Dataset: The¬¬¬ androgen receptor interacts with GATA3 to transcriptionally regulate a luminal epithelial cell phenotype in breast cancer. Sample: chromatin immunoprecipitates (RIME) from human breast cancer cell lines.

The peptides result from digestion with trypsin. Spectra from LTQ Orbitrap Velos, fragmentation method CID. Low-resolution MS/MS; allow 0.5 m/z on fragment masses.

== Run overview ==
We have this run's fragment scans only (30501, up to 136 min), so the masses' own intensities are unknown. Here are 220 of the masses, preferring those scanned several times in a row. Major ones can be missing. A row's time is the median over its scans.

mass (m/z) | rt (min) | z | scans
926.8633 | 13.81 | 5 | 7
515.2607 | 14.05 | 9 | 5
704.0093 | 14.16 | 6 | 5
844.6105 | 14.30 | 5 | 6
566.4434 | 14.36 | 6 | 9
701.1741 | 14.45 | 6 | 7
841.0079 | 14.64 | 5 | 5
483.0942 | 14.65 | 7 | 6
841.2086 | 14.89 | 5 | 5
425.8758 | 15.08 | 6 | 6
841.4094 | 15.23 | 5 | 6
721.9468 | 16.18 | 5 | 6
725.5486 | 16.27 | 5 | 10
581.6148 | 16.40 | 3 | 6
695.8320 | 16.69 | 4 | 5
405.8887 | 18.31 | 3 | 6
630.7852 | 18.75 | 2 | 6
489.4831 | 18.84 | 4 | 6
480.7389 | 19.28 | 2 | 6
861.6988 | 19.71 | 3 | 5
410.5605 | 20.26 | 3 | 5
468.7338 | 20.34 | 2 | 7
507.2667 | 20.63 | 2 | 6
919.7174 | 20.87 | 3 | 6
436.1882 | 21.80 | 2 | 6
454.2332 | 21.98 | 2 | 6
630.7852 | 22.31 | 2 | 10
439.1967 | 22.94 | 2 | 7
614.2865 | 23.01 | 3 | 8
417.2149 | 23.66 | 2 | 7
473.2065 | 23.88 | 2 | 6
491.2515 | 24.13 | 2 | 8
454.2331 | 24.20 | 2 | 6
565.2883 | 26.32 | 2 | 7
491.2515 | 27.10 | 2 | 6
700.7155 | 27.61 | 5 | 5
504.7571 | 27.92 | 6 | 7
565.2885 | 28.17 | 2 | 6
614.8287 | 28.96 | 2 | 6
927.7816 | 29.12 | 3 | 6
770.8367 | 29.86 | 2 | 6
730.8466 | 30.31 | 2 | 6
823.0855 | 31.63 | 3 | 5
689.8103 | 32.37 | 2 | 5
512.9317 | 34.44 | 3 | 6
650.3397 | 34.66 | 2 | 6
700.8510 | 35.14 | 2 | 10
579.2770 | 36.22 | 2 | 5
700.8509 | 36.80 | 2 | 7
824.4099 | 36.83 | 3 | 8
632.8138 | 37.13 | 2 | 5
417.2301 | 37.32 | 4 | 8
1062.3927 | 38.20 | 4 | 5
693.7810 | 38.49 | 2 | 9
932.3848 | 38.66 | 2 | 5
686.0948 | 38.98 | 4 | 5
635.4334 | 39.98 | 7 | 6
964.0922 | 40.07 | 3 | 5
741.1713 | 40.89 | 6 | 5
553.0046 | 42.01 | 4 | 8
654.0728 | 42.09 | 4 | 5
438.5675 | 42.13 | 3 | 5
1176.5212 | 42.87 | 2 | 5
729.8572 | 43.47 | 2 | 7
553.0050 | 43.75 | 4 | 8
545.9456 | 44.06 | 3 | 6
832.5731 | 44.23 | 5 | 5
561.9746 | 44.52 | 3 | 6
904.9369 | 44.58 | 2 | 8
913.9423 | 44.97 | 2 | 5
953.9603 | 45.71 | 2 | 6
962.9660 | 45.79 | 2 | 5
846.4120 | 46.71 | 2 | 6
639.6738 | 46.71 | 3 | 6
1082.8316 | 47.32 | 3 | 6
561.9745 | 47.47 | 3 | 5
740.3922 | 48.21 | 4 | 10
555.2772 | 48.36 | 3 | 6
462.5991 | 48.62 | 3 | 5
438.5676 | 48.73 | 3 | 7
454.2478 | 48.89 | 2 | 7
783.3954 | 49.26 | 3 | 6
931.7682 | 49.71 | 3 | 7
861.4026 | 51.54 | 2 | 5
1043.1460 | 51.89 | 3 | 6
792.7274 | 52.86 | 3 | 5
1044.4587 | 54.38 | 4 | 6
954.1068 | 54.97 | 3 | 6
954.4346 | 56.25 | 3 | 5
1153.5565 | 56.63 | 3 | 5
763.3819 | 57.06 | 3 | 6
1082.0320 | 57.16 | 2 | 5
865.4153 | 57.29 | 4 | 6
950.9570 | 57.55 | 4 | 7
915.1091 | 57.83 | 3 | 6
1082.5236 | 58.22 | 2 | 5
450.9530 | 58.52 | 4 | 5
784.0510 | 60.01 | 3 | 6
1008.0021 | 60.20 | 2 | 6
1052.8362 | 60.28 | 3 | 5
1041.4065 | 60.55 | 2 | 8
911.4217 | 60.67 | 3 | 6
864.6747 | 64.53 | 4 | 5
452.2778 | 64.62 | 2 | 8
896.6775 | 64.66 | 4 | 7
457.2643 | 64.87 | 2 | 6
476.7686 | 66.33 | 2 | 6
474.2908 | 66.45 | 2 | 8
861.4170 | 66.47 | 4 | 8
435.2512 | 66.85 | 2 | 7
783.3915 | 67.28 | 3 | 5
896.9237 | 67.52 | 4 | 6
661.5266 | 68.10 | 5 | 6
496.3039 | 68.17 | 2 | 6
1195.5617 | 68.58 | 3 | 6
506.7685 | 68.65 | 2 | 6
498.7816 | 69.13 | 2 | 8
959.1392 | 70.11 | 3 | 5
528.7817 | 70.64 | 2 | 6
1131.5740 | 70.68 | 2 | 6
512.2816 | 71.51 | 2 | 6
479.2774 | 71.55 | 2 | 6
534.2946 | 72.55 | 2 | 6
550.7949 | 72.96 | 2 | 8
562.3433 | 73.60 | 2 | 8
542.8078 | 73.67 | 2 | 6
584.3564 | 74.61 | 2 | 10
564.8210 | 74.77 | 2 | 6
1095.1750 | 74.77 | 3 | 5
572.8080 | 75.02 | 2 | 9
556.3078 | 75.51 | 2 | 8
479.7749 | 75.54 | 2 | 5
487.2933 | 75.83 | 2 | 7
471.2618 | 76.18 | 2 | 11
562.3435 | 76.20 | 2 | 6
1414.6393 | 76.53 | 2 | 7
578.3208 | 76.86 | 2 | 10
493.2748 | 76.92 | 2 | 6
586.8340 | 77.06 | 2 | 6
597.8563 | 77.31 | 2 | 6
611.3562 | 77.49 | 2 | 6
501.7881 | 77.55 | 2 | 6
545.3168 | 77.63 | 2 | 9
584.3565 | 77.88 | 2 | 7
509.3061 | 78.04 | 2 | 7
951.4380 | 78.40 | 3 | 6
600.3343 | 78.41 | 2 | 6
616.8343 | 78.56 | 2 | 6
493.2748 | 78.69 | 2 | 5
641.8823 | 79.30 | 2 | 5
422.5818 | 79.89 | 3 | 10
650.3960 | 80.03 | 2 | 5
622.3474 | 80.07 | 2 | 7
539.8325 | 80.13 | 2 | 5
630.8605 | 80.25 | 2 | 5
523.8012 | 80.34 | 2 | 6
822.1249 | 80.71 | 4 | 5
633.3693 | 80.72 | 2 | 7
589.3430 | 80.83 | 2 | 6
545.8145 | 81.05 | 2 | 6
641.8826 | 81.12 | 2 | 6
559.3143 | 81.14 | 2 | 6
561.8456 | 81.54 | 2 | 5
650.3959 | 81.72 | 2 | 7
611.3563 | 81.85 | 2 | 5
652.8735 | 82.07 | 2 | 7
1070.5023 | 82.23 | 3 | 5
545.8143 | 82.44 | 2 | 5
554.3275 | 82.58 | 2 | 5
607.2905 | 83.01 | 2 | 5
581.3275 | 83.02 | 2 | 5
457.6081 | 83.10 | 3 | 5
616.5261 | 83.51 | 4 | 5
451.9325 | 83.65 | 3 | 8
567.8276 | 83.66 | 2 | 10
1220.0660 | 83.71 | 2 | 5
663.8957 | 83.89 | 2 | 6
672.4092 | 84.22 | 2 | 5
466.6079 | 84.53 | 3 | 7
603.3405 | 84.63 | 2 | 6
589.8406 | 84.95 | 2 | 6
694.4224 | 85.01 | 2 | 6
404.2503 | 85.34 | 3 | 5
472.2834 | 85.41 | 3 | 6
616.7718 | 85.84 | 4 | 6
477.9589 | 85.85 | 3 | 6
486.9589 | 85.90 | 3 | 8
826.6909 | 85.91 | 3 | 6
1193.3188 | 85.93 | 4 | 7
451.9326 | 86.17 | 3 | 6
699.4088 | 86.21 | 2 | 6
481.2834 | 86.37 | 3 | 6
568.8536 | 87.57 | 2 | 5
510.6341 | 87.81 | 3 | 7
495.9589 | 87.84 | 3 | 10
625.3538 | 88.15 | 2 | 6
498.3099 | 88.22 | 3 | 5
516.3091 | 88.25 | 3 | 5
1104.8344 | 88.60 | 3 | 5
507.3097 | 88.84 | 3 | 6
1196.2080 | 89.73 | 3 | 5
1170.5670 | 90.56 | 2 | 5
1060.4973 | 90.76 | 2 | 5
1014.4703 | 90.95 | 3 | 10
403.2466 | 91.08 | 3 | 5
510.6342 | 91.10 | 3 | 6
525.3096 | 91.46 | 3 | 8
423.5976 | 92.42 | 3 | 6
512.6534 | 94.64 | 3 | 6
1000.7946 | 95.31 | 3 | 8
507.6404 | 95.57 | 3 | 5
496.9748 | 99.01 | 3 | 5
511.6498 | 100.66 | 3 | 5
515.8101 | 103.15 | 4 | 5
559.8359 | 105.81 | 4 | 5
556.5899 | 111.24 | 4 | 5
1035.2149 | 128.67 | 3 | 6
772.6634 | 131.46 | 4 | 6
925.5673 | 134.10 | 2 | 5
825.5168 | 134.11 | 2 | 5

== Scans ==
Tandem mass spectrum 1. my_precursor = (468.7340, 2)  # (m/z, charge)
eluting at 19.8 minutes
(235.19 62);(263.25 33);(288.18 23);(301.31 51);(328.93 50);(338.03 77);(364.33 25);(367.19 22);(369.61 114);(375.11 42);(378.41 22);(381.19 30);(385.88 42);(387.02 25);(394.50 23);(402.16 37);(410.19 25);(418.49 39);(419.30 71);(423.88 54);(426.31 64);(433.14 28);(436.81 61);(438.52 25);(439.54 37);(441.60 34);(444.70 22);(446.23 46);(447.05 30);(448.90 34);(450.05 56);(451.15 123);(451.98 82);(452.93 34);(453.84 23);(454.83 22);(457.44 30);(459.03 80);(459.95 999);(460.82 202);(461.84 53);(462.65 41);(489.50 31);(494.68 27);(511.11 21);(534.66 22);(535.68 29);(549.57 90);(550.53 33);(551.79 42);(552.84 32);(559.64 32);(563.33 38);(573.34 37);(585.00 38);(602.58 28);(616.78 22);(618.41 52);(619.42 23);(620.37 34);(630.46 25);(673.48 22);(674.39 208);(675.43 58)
Potential peptides: {"VYTM[Oxidation]GPPR": "firm"}
Assignments: 235.19 a2, 263.25 b2, 364.33 b3, 426.31 y4, 459.95 prec-H2O²⁺, 573.34 y5, 674.39 y6, 675.43 y6 isotope

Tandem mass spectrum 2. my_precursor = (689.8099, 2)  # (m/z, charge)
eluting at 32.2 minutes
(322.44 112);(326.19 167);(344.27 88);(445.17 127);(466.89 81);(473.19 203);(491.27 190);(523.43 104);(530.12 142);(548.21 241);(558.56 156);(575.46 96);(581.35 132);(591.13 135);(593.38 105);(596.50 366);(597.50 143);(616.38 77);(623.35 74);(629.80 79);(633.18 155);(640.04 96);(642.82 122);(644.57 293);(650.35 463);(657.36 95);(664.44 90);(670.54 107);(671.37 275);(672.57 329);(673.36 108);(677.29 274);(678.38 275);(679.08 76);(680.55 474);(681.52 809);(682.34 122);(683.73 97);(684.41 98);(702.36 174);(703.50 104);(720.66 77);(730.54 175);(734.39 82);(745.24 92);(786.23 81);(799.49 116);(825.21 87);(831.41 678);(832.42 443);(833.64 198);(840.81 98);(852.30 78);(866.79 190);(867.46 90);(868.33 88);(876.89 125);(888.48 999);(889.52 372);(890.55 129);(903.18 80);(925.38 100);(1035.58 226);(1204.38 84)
Potential peptides: {"GGGGN[Deamidated]FGPGPGSNFR": "good"}
Assignments: 326.19 b5-H2O, 344.27 b5, 473.19 b6-H2O, 491.27 b6, 523.43 y4, 548.21 b7, 677.29 y6, 680.55 prec-H2O²⁺, 684.41 b9-H2O, 702.36 b9, 703.50 b9 isotope, 734.39 y7, 799.49 b10, 831.41 y8, 832.42 y8 isotope, 888.48 y9, 889.52 y9 isotope, 925.38 b12-H2O, 1035.58 y10

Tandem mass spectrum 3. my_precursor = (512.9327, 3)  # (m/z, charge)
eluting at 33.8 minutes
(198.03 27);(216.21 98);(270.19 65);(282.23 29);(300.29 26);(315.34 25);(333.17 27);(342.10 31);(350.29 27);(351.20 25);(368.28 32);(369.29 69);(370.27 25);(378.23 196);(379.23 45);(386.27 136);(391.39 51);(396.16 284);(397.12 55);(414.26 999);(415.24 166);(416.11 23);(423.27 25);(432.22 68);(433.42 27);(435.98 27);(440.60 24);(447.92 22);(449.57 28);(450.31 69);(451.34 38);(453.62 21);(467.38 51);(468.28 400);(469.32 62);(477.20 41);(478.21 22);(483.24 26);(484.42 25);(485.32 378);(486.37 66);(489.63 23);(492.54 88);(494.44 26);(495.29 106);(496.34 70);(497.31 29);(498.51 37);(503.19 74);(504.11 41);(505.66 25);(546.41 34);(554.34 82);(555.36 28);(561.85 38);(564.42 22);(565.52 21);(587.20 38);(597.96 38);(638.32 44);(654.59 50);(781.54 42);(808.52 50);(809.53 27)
Potential peptides: {"KTGQPMINLYTDR": "good"}
Assignments: 492.54 b9²⁺, 495.29 b5-NH3, 554.34 y4, 555.36 y4 isotope, 781.54 y6

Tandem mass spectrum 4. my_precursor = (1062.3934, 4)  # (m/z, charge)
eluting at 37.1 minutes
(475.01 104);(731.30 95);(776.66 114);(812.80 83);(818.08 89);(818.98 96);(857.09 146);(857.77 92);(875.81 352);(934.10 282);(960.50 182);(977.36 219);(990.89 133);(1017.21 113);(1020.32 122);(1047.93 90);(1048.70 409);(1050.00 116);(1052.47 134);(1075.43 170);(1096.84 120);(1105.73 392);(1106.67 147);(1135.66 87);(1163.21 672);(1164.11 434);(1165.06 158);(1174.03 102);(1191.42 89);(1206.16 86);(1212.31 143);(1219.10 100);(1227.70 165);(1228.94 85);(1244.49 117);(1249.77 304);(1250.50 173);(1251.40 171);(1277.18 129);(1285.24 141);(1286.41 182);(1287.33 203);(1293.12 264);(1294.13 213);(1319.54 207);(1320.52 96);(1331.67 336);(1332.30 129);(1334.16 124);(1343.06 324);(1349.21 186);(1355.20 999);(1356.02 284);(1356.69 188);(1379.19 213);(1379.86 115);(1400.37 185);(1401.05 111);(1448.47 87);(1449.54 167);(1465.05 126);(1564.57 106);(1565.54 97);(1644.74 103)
Potential peptides: {"LAADEDDDDDDEEDDDEDDDDDDFDDEEAEEKAPVKK": "good"}
Assignments: 818.08 y14²⁺, 818.98 y21³⁺, 875.81 y15²⁺, 934.10 y24³⁺, 960.50 b9, 1047.93 y18²⁺, 1075.43 b10, 1105.73 y19²⁺, 1163.21 y20²⁺, 1227.70 y21²⁺, 1249.77 b22²⁺, 1285.24 y22²⁺, 1293.12 y33³⁺, 1319.54 b12, 1320.52 b12 isotope, 1355.20 y35³⁺, 1400.37 y24²⁺, 1448.47 b13, 1465.05 y25²⁺

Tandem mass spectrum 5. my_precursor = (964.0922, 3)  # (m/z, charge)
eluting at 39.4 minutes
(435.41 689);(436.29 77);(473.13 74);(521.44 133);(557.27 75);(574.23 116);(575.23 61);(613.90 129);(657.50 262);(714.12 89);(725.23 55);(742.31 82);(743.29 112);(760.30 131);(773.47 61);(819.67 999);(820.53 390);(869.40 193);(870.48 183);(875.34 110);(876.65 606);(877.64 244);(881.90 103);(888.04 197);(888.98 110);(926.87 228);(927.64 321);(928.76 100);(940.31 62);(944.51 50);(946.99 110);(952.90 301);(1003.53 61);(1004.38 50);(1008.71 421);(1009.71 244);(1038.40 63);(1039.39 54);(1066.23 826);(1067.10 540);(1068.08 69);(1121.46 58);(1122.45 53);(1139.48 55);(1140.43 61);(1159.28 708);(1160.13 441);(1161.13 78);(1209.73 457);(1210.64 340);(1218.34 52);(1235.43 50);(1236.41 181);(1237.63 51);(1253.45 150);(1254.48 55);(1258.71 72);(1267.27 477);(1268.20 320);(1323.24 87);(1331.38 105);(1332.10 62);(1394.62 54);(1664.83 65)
Potential peptides: {"NDQDTWDYTNPNLSGQGDPGSNPNKR": "firm"}
Assignments: 435.41 y8²⁺, 473.13 b4, 521.44 y10²⁺, 557.27 b5-NH3, 574.23 b5, 613.90 y12²⁺, 657.50 y13²⁺, 714.12 y14²⁺, 742.31 b6-H2O, 743.29 b6-NH3, 760.30 b6, 819.67 y16²⁺, 869.40 y8, 875.34 b7, 876.65 y17²⁺, 881.90 y24-H2O³⁺, 888.04 y24³⁺, 926.87 y18²⁺, 1008.71 y19²⁺, 1038.40 b8, 1066.23 y20²⁺, 1121.46 b9-H2O, 1139.48 b9, 1159.28 y21²⁺, 1209.73 y22²⁺, 1235.43 b10-H2O, 1236.41 b10-NH3, 1253.45 b10, 1254.48 b10 isotope, 1267.27 y23²⁺, 1331.38 y24²⁺, 1664.83 b14

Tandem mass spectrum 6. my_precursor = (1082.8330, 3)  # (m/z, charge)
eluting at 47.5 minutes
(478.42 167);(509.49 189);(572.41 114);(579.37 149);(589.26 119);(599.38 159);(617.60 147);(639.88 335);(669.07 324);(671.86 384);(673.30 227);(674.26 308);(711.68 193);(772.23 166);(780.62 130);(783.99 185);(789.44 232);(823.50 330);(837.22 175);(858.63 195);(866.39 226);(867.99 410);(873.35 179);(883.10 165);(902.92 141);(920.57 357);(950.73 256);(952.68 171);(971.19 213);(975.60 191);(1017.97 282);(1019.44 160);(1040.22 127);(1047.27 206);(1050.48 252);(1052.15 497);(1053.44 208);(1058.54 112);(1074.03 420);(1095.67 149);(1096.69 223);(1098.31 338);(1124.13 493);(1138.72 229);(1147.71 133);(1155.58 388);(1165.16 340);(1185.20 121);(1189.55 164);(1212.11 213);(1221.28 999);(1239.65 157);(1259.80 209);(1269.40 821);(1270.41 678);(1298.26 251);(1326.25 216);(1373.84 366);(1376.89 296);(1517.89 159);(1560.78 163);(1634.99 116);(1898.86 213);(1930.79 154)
Potential peptides: {"[Acetyl]-SDYSTGGPPPGPPPPAGGGGGAGGAGGGPPPGPPGAGDR": "good"}
Assignments: 509.49 y11²⁺, 572.41 y6, 789.44 b8-H2O, 823.50 y9, 837.22 y22²⁺, 873.35 b20²⁺, 920.57 y10, 1058.54 b11 or b26²⁺, 1155.58 b12, 1259.80 y15, 1269.40 y32²⁺, 1326.25 y34²⁺, 1373.84 y17, 1376.89 y35²⁺, 1517.89 b16, 1930.79 b23

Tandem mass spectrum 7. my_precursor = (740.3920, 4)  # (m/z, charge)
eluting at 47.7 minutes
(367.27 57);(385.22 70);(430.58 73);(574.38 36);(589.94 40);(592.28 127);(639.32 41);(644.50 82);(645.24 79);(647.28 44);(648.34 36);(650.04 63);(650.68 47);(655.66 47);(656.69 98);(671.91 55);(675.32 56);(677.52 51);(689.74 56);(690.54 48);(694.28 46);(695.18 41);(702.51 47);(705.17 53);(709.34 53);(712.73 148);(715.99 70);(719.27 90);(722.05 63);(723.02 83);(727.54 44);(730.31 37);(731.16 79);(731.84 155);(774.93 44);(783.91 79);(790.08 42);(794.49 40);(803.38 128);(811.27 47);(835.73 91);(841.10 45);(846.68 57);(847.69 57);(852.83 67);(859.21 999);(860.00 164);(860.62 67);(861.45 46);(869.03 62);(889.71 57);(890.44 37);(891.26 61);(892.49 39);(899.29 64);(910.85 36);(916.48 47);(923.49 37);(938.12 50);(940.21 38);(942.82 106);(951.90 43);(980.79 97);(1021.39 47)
Potential peptides: {"SPSLPAPSPGWTSSPKPPLQSPGIPPNHK": "good"}
Assignments: 385.22 b4, 592.28 y5, 719.27 b8-H2O, 859.21 y8, 942.82 b19²⁺

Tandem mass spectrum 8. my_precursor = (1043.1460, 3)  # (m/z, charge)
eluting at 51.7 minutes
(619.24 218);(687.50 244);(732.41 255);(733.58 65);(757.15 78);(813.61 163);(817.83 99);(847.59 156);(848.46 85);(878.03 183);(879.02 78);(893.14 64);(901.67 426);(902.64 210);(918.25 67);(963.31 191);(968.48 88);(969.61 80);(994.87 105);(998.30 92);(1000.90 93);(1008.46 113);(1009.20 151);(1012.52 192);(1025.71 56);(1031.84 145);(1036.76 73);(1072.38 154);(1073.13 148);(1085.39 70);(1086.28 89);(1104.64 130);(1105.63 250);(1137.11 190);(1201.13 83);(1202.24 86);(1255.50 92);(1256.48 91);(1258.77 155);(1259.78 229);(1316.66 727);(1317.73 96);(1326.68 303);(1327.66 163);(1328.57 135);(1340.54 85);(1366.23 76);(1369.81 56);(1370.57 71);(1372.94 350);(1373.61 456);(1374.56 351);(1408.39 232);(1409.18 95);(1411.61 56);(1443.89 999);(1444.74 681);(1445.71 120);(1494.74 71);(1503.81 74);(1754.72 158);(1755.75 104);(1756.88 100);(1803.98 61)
Potential peptides: {"LQAALDDEEAGGRPAMEPGN[Deamidated]GSLDLGGDSAGR": "good"}
Assignments: 619.24 y7, 687.50 y15²⁺, 732.41 y8, 733.58 y8 isotope, 813.61 b16²⁺, 817.83 y17²⁺, 878.03 b17²⁺ or y27³⁺, 901.67 y19²⁺, 968.48 b9-NH3, 1008.46 y21²⁺, 1012.52 b20²⁺, 1036.76 y22²⁺, 1072.38 y23²⁺, 1104.64 y12, 1201.13 y25²⁺, 1255.50 b25²⁺, 1258.77 y26²⁺, 1326.68 b13, 1327.66 b13 isotope, 1369.81 b28²⁺, 1372.94 y28²⁺, 1373.61 y15, 1374.56 y15 isotope, 1408.39 y29²⁺, 1443.89 y30²⁺, 1494.74 b15, 1754.72 b17, 1755.75 b17 isotope

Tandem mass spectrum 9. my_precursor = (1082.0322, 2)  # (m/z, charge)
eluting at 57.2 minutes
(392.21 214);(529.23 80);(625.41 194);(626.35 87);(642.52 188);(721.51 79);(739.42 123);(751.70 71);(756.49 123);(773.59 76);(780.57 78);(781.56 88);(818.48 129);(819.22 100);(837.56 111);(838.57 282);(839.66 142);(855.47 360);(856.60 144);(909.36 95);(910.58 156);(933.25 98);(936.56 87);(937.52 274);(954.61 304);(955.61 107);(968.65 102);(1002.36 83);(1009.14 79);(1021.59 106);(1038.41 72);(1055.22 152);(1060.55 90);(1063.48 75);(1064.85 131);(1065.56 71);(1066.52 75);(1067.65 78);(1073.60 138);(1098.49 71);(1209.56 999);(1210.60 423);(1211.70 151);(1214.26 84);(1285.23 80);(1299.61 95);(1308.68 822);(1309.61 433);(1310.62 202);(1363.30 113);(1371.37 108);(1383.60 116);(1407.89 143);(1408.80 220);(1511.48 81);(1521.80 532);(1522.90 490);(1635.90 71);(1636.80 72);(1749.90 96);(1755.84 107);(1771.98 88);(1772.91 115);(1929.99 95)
Potential peptides: {"LGEDNINVVEGNEQFISASK": "firm"}
Assignments: 392.21 y4, 529.23 b5, 625.41 b6-NH3, 626.35 b6-NH3 isotope, 642.52 b6, 739.42 b7-NH3, 756.49 b7, 780.57 y7, 837.56 b8-H2O, 838.57 b8-NH3, 839.66 b8-NH3 isotope, 855.47 b8, 856.60 b8 isotope, 909.36 y8, 936.56 b9-H2O, 937.52 b9-NH3, 954.61 b9, 955.61 b9 isotope, 1063.48 y10-NH3, 1065.56 b10-H2O, 1066.52 b10-NH3, 1209.56 y11, 1210.60 y11 isotope, 1308.68 y12, 1309.61 y12 isotope, 1383.60 b13, 1407.89 y13, 1521.80 y14, 1522.90 y14 isotope, 1771.98 b16, 1772.91 b16 isotope, 1929.99 b18

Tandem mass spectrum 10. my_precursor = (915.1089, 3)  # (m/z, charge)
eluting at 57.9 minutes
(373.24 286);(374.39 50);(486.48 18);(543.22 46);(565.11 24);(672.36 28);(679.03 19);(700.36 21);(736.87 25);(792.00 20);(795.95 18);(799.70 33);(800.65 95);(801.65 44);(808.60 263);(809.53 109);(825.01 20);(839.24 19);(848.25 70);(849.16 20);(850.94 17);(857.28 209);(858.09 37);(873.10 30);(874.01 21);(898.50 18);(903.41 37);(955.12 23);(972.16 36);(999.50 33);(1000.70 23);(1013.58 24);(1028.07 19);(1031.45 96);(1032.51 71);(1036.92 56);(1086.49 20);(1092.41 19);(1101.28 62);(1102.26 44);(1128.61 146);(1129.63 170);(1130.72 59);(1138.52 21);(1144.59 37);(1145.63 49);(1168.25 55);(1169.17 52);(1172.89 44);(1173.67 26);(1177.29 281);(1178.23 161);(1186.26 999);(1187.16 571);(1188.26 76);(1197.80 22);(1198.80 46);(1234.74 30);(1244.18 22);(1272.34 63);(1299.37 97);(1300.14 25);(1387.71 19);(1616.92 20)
Potential peptides: {"TTFPRPVTVEPMDQLDDEEGLPEK": "firm"}
Assignments: 373.24 y3, 374.39 y3 isotope, 543.22 y5, 672.36 y6, 700.36 b6, 800.65 b14²⁺, 808.60 y14²⁺, 857.28 b15²⁺, 873.10 y15²⁺, 972.16 b17²⁺, 999.50 b9, 1031.45 y9, 1032.51 y9 isotope, 1128.61 b10, 1129.63 b20²⁺, 1144.59 y10, 1177.29 b21-H2O²⁺, 1186.26 b21²⁺, 1234.74 b22²⁺, 1299.37 b23²⁺, 1387.71 y12

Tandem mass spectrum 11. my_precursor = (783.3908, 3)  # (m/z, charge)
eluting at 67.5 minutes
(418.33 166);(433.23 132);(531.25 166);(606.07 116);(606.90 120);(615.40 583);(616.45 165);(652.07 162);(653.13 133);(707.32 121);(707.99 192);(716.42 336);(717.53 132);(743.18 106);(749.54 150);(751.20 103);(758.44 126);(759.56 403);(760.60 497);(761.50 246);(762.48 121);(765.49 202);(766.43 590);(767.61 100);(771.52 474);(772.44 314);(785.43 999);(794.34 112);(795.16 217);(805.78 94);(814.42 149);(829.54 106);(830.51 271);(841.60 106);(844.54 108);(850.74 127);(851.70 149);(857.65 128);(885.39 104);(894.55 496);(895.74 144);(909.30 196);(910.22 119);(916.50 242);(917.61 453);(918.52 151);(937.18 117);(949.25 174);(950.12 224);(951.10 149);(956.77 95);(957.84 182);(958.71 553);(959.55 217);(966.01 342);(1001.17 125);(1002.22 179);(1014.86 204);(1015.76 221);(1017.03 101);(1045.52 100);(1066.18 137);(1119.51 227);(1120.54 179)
Potential peptides: {"N[Deamidated]GFIQSLKDDPSQSAN[Deamidated]LLAEAK": "good", "N[Deamidated]GFIQSLKDDPSQ[Deamidated]SANLLAEAK": "speculative"}
Assignments (first sequence): 418.33 y4, 433.23 b4, 615.40 y12²⁺, 716.42 b13²⁺, 759.56 y7, 830.51 y8, 894.55 y17²⁺, 917.61 y9, 918.52 y9 isotope, 958.71 y18²⁺, 966.01 b18²⁺, 1045.52 y10, 1066.18 b20²⁺

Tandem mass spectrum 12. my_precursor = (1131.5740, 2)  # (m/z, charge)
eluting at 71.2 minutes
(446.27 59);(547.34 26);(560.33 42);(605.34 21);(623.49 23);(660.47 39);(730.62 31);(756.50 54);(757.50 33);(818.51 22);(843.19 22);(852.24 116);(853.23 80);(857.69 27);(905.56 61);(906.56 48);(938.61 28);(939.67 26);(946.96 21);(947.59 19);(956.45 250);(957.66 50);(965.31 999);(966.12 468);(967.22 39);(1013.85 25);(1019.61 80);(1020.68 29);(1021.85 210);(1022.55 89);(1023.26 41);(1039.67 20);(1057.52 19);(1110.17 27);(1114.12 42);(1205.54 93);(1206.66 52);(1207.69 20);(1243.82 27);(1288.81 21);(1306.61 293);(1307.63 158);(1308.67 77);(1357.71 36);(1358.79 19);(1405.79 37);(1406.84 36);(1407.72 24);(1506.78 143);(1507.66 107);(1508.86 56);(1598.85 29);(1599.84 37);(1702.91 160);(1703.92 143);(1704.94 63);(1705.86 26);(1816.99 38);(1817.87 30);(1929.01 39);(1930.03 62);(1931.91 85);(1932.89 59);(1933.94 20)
Potential peptides: {"GYLPEPVTVTWNSGTLTN[Deamidated]GVR": "firm"}
Assignments: 446.27 y4, 547.34 y5, 560.33 b5, 660.47 y6, 756.50 b7, 757.50 b7 isotope, 818.51 y8, 852.24 y16²⁺, 905.56 y9, 938.61 b9-H2O, 956.45 b9, 965.31 y18²⁺, 1019.61 y10, 1020.68 y10 isotope, 1021.85 y19²⁺, 1039.67 b10-H2O, 1057.52 b10, 1205.54 y11, 1206.66 y11 isotope, 1243.82 b11, 1306.61 y12, 1307.63 y12 isotope, 1357.71 b12, 1358.79 b12 isotope, 1405.79 y13, 1406.84 y13 isotope, 1506.78 y14, 1507.66 y14 isotope, 1702.91 y16, 1703.92 y16 isotope, 1816.99 b17, 1817.87 b17 isotope, 1929.01 y18, 1931.91 b18, 1932.89 b18 isotope

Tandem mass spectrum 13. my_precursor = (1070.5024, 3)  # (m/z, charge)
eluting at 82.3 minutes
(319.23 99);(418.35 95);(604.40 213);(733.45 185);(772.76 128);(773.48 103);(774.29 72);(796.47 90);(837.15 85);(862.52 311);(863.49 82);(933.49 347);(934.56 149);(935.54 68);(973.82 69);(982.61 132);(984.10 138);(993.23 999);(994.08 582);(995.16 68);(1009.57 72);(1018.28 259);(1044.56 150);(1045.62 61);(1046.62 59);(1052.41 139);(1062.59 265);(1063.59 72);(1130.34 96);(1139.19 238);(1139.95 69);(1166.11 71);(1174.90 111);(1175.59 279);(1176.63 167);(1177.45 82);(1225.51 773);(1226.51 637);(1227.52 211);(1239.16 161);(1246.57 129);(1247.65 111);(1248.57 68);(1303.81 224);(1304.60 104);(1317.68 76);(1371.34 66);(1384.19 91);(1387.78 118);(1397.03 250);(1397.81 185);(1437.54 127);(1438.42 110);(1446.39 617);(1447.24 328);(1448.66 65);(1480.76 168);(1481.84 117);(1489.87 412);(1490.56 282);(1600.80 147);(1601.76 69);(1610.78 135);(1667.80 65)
Potential peptides: {"KSDLFQDDLYPDTAGPEAALEAEEWVSGR": "firm"}
Assignments: 319.23 y3, 418.35 y4, 604.40 y5, 733.45 y6, 772.76 y14²⁺, 796.47 b14-H2O²⁺, 862.52 y7, 863.49 y7 isotope, 933.49 y8, 934.56 y8 isotope, 982.61 b18²⁺, 984.10 y19-H2O²⁺, 993.23 y19²⁺, 1018.28 b19²⁺, 1044.56 b9-H2O or y9-H2O, 1062.59 y9 or b9, 1130.34 b21-H2O²⁺, 1139.19 b21²⁺, 1174.90 b22²⁺, 1175.59 y10, 1176.63 y10 isotope, 1225.51 b10, 1226.51 b10 isotope, 1239.16 b23²⁺, 1303.81 b24²⁺, 1317.68 y12, 1387.78 b25-H2O²⁺, 1397.03 b25²⁺, 1446.39 b26²⁺, 1480.76 b27-H2O²⁺, 1489.87 b27²⁺, 1600.80 y15, 1601.76 y15 isotope

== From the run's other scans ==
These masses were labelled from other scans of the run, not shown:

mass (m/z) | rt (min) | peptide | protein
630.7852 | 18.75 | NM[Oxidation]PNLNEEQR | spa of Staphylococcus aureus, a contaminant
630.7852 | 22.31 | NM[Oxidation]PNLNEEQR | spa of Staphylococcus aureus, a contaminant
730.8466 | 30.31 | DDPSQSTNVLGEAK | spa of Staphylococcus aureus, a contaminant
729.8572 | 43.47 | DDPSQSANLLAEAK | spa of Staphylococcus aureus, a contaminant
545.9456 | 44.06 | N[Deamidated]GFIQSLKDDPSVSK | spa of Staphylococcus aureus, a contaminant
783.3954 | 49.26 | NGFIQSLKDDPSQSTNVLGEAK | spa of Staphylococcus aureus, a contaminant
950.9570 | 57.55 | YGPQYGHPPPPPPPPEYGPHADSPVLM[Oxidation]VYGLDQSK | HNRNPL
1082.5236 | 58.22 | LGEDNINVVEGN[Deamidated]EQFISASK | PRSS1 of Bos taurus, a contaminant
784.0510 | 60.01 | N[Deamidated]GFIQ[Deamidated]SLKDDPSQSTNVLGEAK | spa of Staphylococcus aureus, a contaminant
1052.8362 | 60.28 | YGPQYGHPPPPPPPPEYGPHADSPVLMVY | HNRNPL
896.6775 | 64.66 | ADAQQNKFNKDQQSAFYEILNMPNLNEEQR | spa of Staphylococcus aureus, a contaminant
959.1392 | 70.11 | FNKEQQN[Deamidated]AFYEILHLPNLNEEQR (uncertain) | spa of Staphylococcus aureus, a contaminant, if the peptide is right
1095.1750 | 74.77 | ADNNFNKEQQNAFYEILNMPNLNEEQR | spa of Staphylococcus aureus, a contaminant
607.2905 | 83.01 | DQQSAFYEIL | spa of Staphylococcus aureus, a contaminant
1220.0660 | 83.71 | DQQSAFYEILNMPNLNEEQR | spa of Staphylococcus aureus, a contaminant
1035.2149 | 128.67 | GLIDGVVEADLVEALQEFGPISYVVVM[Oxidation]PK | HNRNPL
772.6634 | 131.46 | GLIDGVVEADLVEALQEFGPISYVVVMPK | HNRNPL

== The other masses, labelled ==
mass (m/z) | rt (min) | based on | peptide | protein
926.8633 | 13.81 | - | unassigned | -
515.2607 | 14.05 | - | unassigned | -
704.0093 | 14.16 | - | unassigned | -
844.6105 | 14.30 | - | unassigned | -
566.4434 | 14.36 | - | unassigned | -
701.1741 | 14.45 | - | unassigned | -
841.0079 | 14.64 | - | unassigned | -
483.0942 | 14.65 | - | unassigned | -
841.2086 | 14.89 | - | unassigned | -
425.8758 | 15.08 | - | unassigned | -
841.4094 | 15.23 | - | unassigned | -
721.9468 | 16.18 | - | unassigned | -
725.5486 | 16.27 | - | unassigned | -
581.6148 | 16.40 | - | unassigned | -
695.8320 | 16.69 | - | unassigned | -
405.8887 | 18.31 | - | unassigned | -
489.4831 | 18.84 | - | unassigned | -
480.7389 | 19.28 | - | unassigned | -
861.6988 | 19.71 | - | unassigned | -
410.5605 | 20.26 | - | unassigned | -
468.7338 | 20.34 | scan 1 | VYTM[Oxidation]GPPR | -
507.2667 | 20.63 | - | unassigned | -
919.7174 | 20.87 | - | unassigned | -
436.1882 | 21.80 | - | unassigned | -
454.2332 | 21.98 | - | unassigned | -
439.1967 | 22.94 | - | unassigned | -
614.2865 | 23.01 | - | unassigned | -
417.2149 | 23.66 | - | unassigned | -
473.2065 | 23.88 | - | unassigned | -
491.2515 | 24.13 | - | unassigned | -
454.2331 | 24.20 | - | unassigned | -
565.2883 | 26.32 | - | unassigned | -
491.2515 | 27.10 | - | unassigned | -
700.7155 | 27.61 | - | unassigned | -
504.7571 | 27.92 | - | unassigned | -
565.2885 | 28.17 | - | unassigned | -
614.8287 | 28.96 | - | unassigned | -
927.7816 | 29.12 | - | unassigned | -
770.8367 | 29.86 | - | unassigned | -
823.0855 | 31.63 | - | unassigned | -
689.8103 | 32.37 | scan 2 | GGGGN[Deamidated]FGPGPGSNFR | HNRNPA2B1
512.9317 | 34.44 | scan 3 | KTGQPMINLYTDR | FUS
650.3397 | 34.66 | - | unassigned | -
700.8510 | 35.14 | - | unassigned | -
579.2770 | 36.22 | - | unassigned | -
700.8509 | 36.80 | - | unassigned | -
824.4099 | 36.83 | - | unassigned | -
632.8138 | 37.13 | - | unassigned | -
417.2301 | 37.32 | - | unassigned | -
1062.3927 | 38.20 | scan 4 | LAADEDDDDDDEEDDDEDDDDDDFDDEEAEEKAPVKK | NPM1
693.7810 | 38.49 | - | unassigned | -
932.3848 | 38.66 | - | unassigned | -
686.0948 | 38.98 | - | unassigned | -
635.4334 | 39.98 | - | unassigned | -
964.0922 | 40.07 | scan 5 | NDQDTWDYTNPNLSGQGDPGSNPNKR | HNRNPL
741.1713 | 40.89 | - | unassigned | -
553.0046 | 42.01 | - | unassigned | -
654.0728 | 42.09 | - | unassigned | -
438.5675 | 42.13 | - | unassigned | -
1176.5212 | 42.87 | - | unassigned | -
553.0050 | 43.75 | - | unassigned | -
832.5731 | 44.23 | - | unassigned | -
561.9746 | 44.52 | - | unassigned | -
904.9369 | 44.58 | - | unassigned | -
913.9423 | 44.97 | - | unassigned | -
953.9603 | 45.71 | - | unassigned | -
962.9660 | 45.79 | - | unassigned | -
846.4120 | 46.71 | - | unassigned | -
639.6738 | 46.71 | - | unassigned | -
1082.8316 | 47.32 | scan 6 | [Acetyl]-SDYSTGGPPPGPPPPAGGGGGAGGAGGGPPPGPPGAGDR | KHSRP
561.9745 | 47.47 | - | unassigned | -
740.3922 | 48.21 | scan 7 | SPSLPAPSPGWTSSPKPPLQSPGIPPNHK | BCL9
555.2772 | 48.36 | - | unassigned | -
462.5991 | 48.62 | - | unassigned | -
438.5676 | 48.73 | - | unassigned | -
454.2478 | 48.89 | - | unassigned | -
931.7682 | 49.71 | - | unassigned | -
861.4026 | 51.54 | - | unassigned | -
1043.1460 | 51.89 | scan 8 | LQAALDDEEAGGRPAMEPGN[Deamidated]GSLDLGGDSAGR | HNRNPU
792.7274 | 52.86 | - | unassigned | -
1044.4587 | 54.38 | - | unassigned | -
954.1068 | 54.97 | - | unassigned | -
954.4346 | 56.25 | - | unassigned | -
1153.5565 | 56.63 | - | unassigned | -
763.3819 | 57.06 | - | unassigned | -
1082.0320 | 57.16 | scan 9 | LGEDNINVVEGNEQFISASK | PRSS1 of Bos taurus, a contaminant
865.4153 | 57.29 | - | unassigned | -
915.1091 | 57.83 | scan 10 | TTFPRPVTVEPMDQLDDEEGLPEK | NONO
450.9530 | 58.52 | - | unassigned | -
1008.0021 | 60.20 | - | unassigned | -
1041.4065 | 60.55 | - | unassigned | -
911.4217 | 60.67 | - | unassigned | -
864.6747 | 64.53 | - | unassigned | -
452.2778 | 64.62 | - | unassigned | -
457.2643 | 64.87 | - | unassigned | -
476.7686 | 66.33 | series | likely a PEG-type polymer or detergent, in a series with steps of C2H4O | -
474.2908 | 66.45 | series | likely a PEG-type polymer or detergent, in a series with steps of C2H4O | -
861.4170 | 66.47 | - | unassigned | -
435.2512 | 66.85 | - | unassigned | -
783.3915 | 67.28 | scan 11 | N[Deamidated]GFIQSLKDDPSQSAN[Deamidated]LLAEAK (site uncertain) | spa of Staphylococcus aureus, a contaminant
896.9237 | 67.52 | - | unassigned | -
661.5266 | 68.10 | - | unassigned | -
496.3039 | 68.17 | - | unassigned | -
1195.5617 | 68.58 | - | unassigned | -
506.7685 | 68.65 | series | likely a PEG-type polymer or detergent, in a series with steps of C2H4O | -
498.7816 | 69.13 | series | likely a PEG-type polymer or detergent, in a series with steps of C2H4O | -
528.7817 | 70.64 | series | likely a PEG-type polymer or detergent, in a series with steps of C2H4O | -
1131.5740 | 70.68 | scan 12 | GYLPEPVTVTWNSGTLTN[Deamidated]GVR | -
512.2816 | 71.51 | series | likely a PEG-type polymer or detergent, in a series with steps of C2H4O | -
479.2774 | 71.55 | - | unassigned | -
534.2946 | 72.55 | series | likely a PEG-type polymer or detergent, in a series with steps of C2H4O | -
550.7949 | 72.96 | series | likely a PEG-type polymer or detergent, in a series with steps of C2H4O | -
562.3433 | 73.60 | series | likely a PEG-type polymer or detergent, in a series with steps of C2H4O | -
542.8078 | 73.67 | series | likely a PEG-type polymer or detergent, in a series with steps of C2H4O | -
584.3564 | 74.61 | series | likely a PEG-type polymer or detergent, in a series with steps of C2H4O | -
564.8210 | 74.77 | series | likely a PEG-type polymer or detergent, in a series with steps of C2H4O | -
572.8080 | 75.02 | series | likely a PEG-type polymer or detergent, in a series with steps of C2H4O | -
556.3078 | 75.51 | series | likely a PEG-type polymer or detergent, in a series with steps of C2H4O | -
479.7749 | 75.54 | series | likely a PEG-type polymer or detergent, in a series with steps of C2H4O | -
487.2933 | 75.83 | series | likely a PEG-type polymer or detergent, in a series with steps of C2H4O | -
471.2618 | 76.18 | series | likely a PEG-type polymer or detergent, in a series with steps of C2H4O | -
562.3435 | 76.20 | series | likely a PEG-type polymer or detergent, in a series with steps of C2H4O | -
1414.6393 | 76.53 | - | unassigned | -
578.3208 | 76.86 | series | likely a PEG-type polymer or detergent, in a series with steps of C2H4O | -
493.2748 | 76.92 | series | likely a PEG-type polymer or detergent, in a series with steps of C2H4O | -
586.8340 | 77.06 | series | likely a PEG-type polymer or detergent, in a series with steps of C2H4O | -
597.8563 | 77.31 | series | likely a PEG-type polymer or detergent, in a series with steps of C2H4O | -
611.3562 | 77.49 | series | likely a PEG-type polymer or detergent, in a series with steps of C2H4O | -
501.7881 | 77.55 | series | likely a PEG-type polymer or detergent, in a series with steps of C2H4O | -
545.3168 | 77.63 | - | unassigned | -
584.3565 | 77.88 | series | likely a PEG-type polymer or detergent, in a series with steps of C2H4O | -
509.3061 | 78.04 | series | likely a PEG-type polymer or detergent, in a series with steps of C2H4O | -
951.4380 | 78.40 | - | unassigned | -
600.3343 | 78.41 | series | likely a PEG-type polymer or detergent, in a series with steps of C2H4O | -
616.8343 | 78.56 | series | likely a PEG-type polymer or detergent, in a series with steps of C2H4O | -
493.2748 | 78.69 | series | likely a PEG-type polymer or detergent, in a series with steps of C2H4O | -
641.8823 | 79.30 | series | likely a PEG-type polymer or detergent, in a series with steps of C2H4O | -
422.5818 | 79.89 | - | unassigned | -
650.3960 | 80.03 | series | likely a PEG-type polymer or detergent, in a series with steps of C2H4O | -
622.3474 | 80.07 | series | likely a PEG-type polymer or detergent, in a series with steps of C2H4O | -
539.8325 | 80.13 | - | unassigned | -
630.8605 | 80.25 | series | likely a PEG-type polymer or detergent, in a series with steps of C2H4O | -
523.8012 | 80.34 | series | likely a PEG-type polymer or detergent, in a series with steps of C2H4O | -
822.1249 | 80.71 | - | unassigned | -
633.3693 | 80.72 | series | likely a PEG-type polymer or detergent, in a series with steps of C2H4O | -
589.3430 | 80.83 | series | likely a PEG-type polymer or detergent, in a series with steps of C2H4O | -
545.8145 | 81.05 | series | likely a PEG-type polymer or detergent, in a series with steps of C2H4O | -
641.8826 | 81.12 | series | likely a PEG-type polymer or detergent, in a series with steps of C2H4O | -
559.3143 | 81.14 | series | likely a PEG-type polymer or detergent, in a series with steps of C2H4O | -
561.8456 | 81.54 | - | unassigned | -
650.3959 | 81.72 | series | likely a PEG-type polymer or detergent, in a series with steps of C2H4O | -
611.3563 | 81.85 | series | likely a PEG-type polymer or detergent, in a series with steps of C2H4O | -
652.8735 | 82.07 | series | likely a PEG-type polymer or detergent, in a series with steps of C2H4O | -
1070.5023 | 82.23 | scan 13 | KSDLFQDDLYPDTAGPEAALEAEEWVSGR | CORO1B
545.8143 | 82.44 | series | likely a PEG-type polymer or detergent, in a series with steps of C2H4O | -
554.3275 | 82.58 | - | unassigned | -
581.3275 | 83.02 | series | likely a PEG-type polymer or detergent, in a series with steps of C2H4O | -
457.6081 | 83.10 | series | likely a PEG-type polymer or detergent, in a series with steps of C2H4O | -
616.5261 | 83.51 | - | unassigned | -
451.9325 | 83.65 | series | likely a PEG-type polymer or detergent, in a series with steps of C2H4O | -
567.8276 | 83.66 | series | likely a PEG-type polymer or detergent, in a series with steps of C2H4O | -
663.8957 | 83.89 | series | likely a PEG-type polymer or detergent, in a series with steps of C2H4O | -
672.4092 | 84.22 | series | likely a PEG-type polymer or detergent, in a series with steps of C2H4O | -
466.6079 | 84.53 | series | likely a PEG-type polymer or detergent, in a series with steps of C2H4O | -
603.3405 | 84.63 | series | likely a PEG-type polymer or detergent, in a series with steps of C2H4O | -
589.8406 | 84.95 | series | likely a PEG-type polymer or detergent, in a series with steps of C2H4O | -
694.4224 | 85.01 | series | likely a PEG-type polymer or detergent, in a series with steps of C2H4O | -
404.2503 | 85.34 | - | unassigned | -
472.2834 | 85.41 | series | likely a PEG-type polymer or detergent, in a series with steps of C2H4O | -
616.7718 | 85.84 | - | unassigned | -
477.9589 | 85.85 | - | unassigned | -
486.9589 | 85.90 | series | likely a PEG-type polymer or detergent, in a series with steps of C2H4O | -
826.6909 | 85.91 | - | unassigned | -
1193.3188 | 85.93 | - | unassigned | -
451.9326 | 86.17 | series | likely a PEG-type polymer or detergent, in a series with steps of C2H4O | -
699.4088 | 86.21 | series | likely a PEG-type polymer or detergent, in a series with steps of C2H4O | -
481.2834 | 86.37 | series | likely a PEG-type polymer or detergent, in a series with steps of C2H4O | -
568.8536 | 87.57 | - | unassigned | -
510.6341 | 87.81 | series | likely a PEG-type polymer or detergent, in a series with steps of C2H4O | -
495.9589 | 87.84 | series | likely a PEG-type polymer or detergent, in a series with steps of C2H4O | -
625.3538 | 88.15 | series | likely a PEG-type polymer or detergent, in a series with steps of C2H4O | -
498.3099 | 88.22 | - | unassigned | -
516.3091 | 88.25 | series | likely a PEG-type polymer or detergent, in a series with steps of C2H4O | -
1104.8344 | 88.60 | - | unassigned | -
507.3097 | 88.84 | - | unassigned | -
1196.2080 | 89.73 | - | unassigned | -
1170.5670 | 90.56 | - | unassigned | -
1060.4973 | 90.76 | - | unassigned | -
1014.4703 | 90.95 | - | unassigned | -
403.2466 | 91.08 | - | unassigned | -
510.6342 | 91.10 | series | likely a PEG-type polymer or detergent, in a series with steps of C2H4O | -
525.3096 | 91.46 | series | likely a PEG-type polymer or detergent, in a series with steps of C2H4O | -
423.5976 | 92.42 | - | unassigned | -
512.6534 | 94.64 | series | likely a PEG-type polymer or detergent, in a series with steps of C2H4O | -
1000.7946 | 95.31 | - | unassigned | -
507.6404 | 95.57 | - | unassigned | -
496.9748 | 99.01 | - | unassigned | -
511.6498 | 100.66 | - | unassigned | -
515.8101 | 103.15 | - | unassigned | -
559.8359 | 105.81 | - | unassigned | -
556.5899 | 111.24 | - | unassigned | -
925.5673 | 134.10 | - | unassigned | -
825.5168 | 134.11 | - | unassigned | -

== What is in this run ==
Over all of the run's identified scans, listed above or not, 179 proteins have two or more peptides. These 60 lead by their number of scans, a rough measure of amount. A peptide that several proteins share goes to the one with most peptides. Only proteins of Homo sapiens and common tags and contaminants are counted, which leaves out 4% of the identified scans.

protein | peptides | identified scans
Immunoglobulin G-binding protein A (spa, P38507, Staphylococcus aureus), a common contaminant | 124 | 838
Androgen receptor (AR, P10275) | 45 | 126
Heterogeneous nuclear ribonucleoprotein L (HNRNPL, P14866) | 38 | 109
Albumin (ALB, P02769, Bos taurus), a common contaminant | 28 | 90
Serine protease 1 (PRSS1, P00760, Bos taurus), a common contaminant | 20 | 67
Heterogeneous nuclear ribonucleoproteins A2/B1 (HNRNPA2B1, P22626) | 22 | 62
Keratin, type II cytoskeletal 1 (KRT1, P04264), a common contaminant | 28 | 58
Splicing factor, proline- and glutamine-rich (SFPQ, P23246) | 22 | 58
Non-POU domain-containing octamer-binding protein (NONO, Q15233) | 27 | 56
Prelamin-A/C (LMNA, P02545) | 26 | 56
Annexin A11 (ANXA11, P50995) | 23 | 53
Keratin, type I cytoskeletal 10 (KRT10, P13645), a common contaminant | 23 | 53
ATP-dependent RNA helicase A (DHX9, Q08211) | 26 | 52
Heterogeneous nuclear ribonucleoprotein K (HNRNPK, P61978) | 23 | 50
Heterogeneous nuclear ribonucleoprotein A1 (HNRNPA1, P09651) | 19 | 46
Far upstream element-binding protein 2 (KHSRP, Q92945) | 19 | 43
Probable ATP-dependent RNA helicase DDX17 (DDX17, Q92841) | 21 | 38
Keratin, type I cytoskeletal 19 (KRT19, P08727) | 20 | 37
Transcription factor JunB (JUNB, P17275) | 15 | 37
AT-rich interactive domain-containing protein 1A (ARID1A, O14497) | 22 | 34
Heterogeneous nuclear ribonucleoprotein M (HNRNPM, P52272) | 16 | 34
Heterogeneous nuclear ribonucleoprotein F (HNRNPF, P52597) | 11 | 33
Transcription intermediary factor 1-beta (TRIM28, Q13263) | 17 | 32
Heterogeneous nuclear ribonucleoprotein A3 (HNRNPA3, P51991) | 13 | 32
Coronin-1B (CORO1B, Q9BR76) | 13 | 31
Nucleolin (NCL, P19338) | 15 | 30
B-cell CLL/lymphoma 9 protein (BCL9, O00512) | 14 | 30
Heat shock protein HSP 90-alpha (HSP90AA1, P07900) | 18 | 29
Keratin, type I cytoskeletal 9 (KRT9, P35527), a common contaminant | 15 | 29
Heterogeneous nuclear ribonucleoprotein U (HNRNPU, Q00839) | 14 | 29
Ataxin-2-like protein (ATXN2L, Q8WWM7) | 16 | 28
Nucleolar protein 56 (NOP56, O00567) | 14 | 27
Cell cycle and apoptosis regulator protein 2 (CCAR2, Q8N163) | 14 | 26
Keratin, type II cytoskeletal 8 (KRT8, P05787) | 14 | 26
Heterogeneous nuclear ribonucleoprotein R (HNRNPR, O43390) | 15 | 25
Keratin, type II cytoskeletal 2 epidermal (KRT2, P35908), a common contaminant | 13 | 25
RNA-binding protein FUS (FUS, P35637) | 11 | 25
Far upstream element-binding protein 1 (FUBP1, Q96AE4) | 11 | 24
Heterogeneous nuclear ribonucleoprotein U-like protein 1 (HNRNPUL1, Q9BUJ2) | 10 | 24
ETS domain-containing transcription factor ERF (ERF, P50548) | 11 | 22
RNA-binding protein EWS (EWSR1, Q01844) | 8 | 22
Keratin, type I cytoskeletal 18 (KRT18, P05783) | 13 | 21
RNA-binding protein 14 (RBM14, Q96PK6) | 13 | 20
Histone H2A type 1-B/E (H2AC4, P04908) (or a close relative) | 9 | 18
Mitogen-activated protein kinase-binding protein 1 (MAPKBP1, O60336) | 10 | 17
Actin, cytoplasmic 2 (ACTG1, P63261) (or a close relative) | 8 | 17
KH domain-containing, RNA-binding, signal transduction-associated protein 1 (KHDRBS1, Q07666) | 8 | 17
Protein transport protein Sec24C (SEC24C, P53992) | 8 | 17
Nucleophosmin (NPM1, P06748) | 6 | 17
Heat shock cognate 71 kDa protein (HSPA8, P11142) | 10 | 15
RNA-binding protein 10 (RBM10, P98175) | 10 | 15
Protein-L-isoaspartate(D-aspartate) O-methyltransferase (PCMT1, P22061) | 8 | 15
SWI/SNF-related matrix-associated actin-dependent regulator of chromatin subfamily D member 2 (SMARCD2, Q92925) | 9 | 14
Paraspeckle component 1 (PSPC1, Q8WXF1) | 8 | 14
TATA-binding protein-associated factor 2N (TAF15, Q92804) | 7 | 14
Heterogeneous nuclear ribonucleoprotein A/B (HNRNPAB, Q99729) | 6 | 14
Annexin A1 (ANXA1, P04083) | 6 | 14
Probable ATP-dependent RNA helicase DDX5 (DDX5, P17844) | 8 | 13
Non-selective voltage-gated ion channel VDAC2 (VDAC2, P45880) | 7 | 13
RNA-binding motif protein, X chromosome (RBMX, P38159) | 7 | 13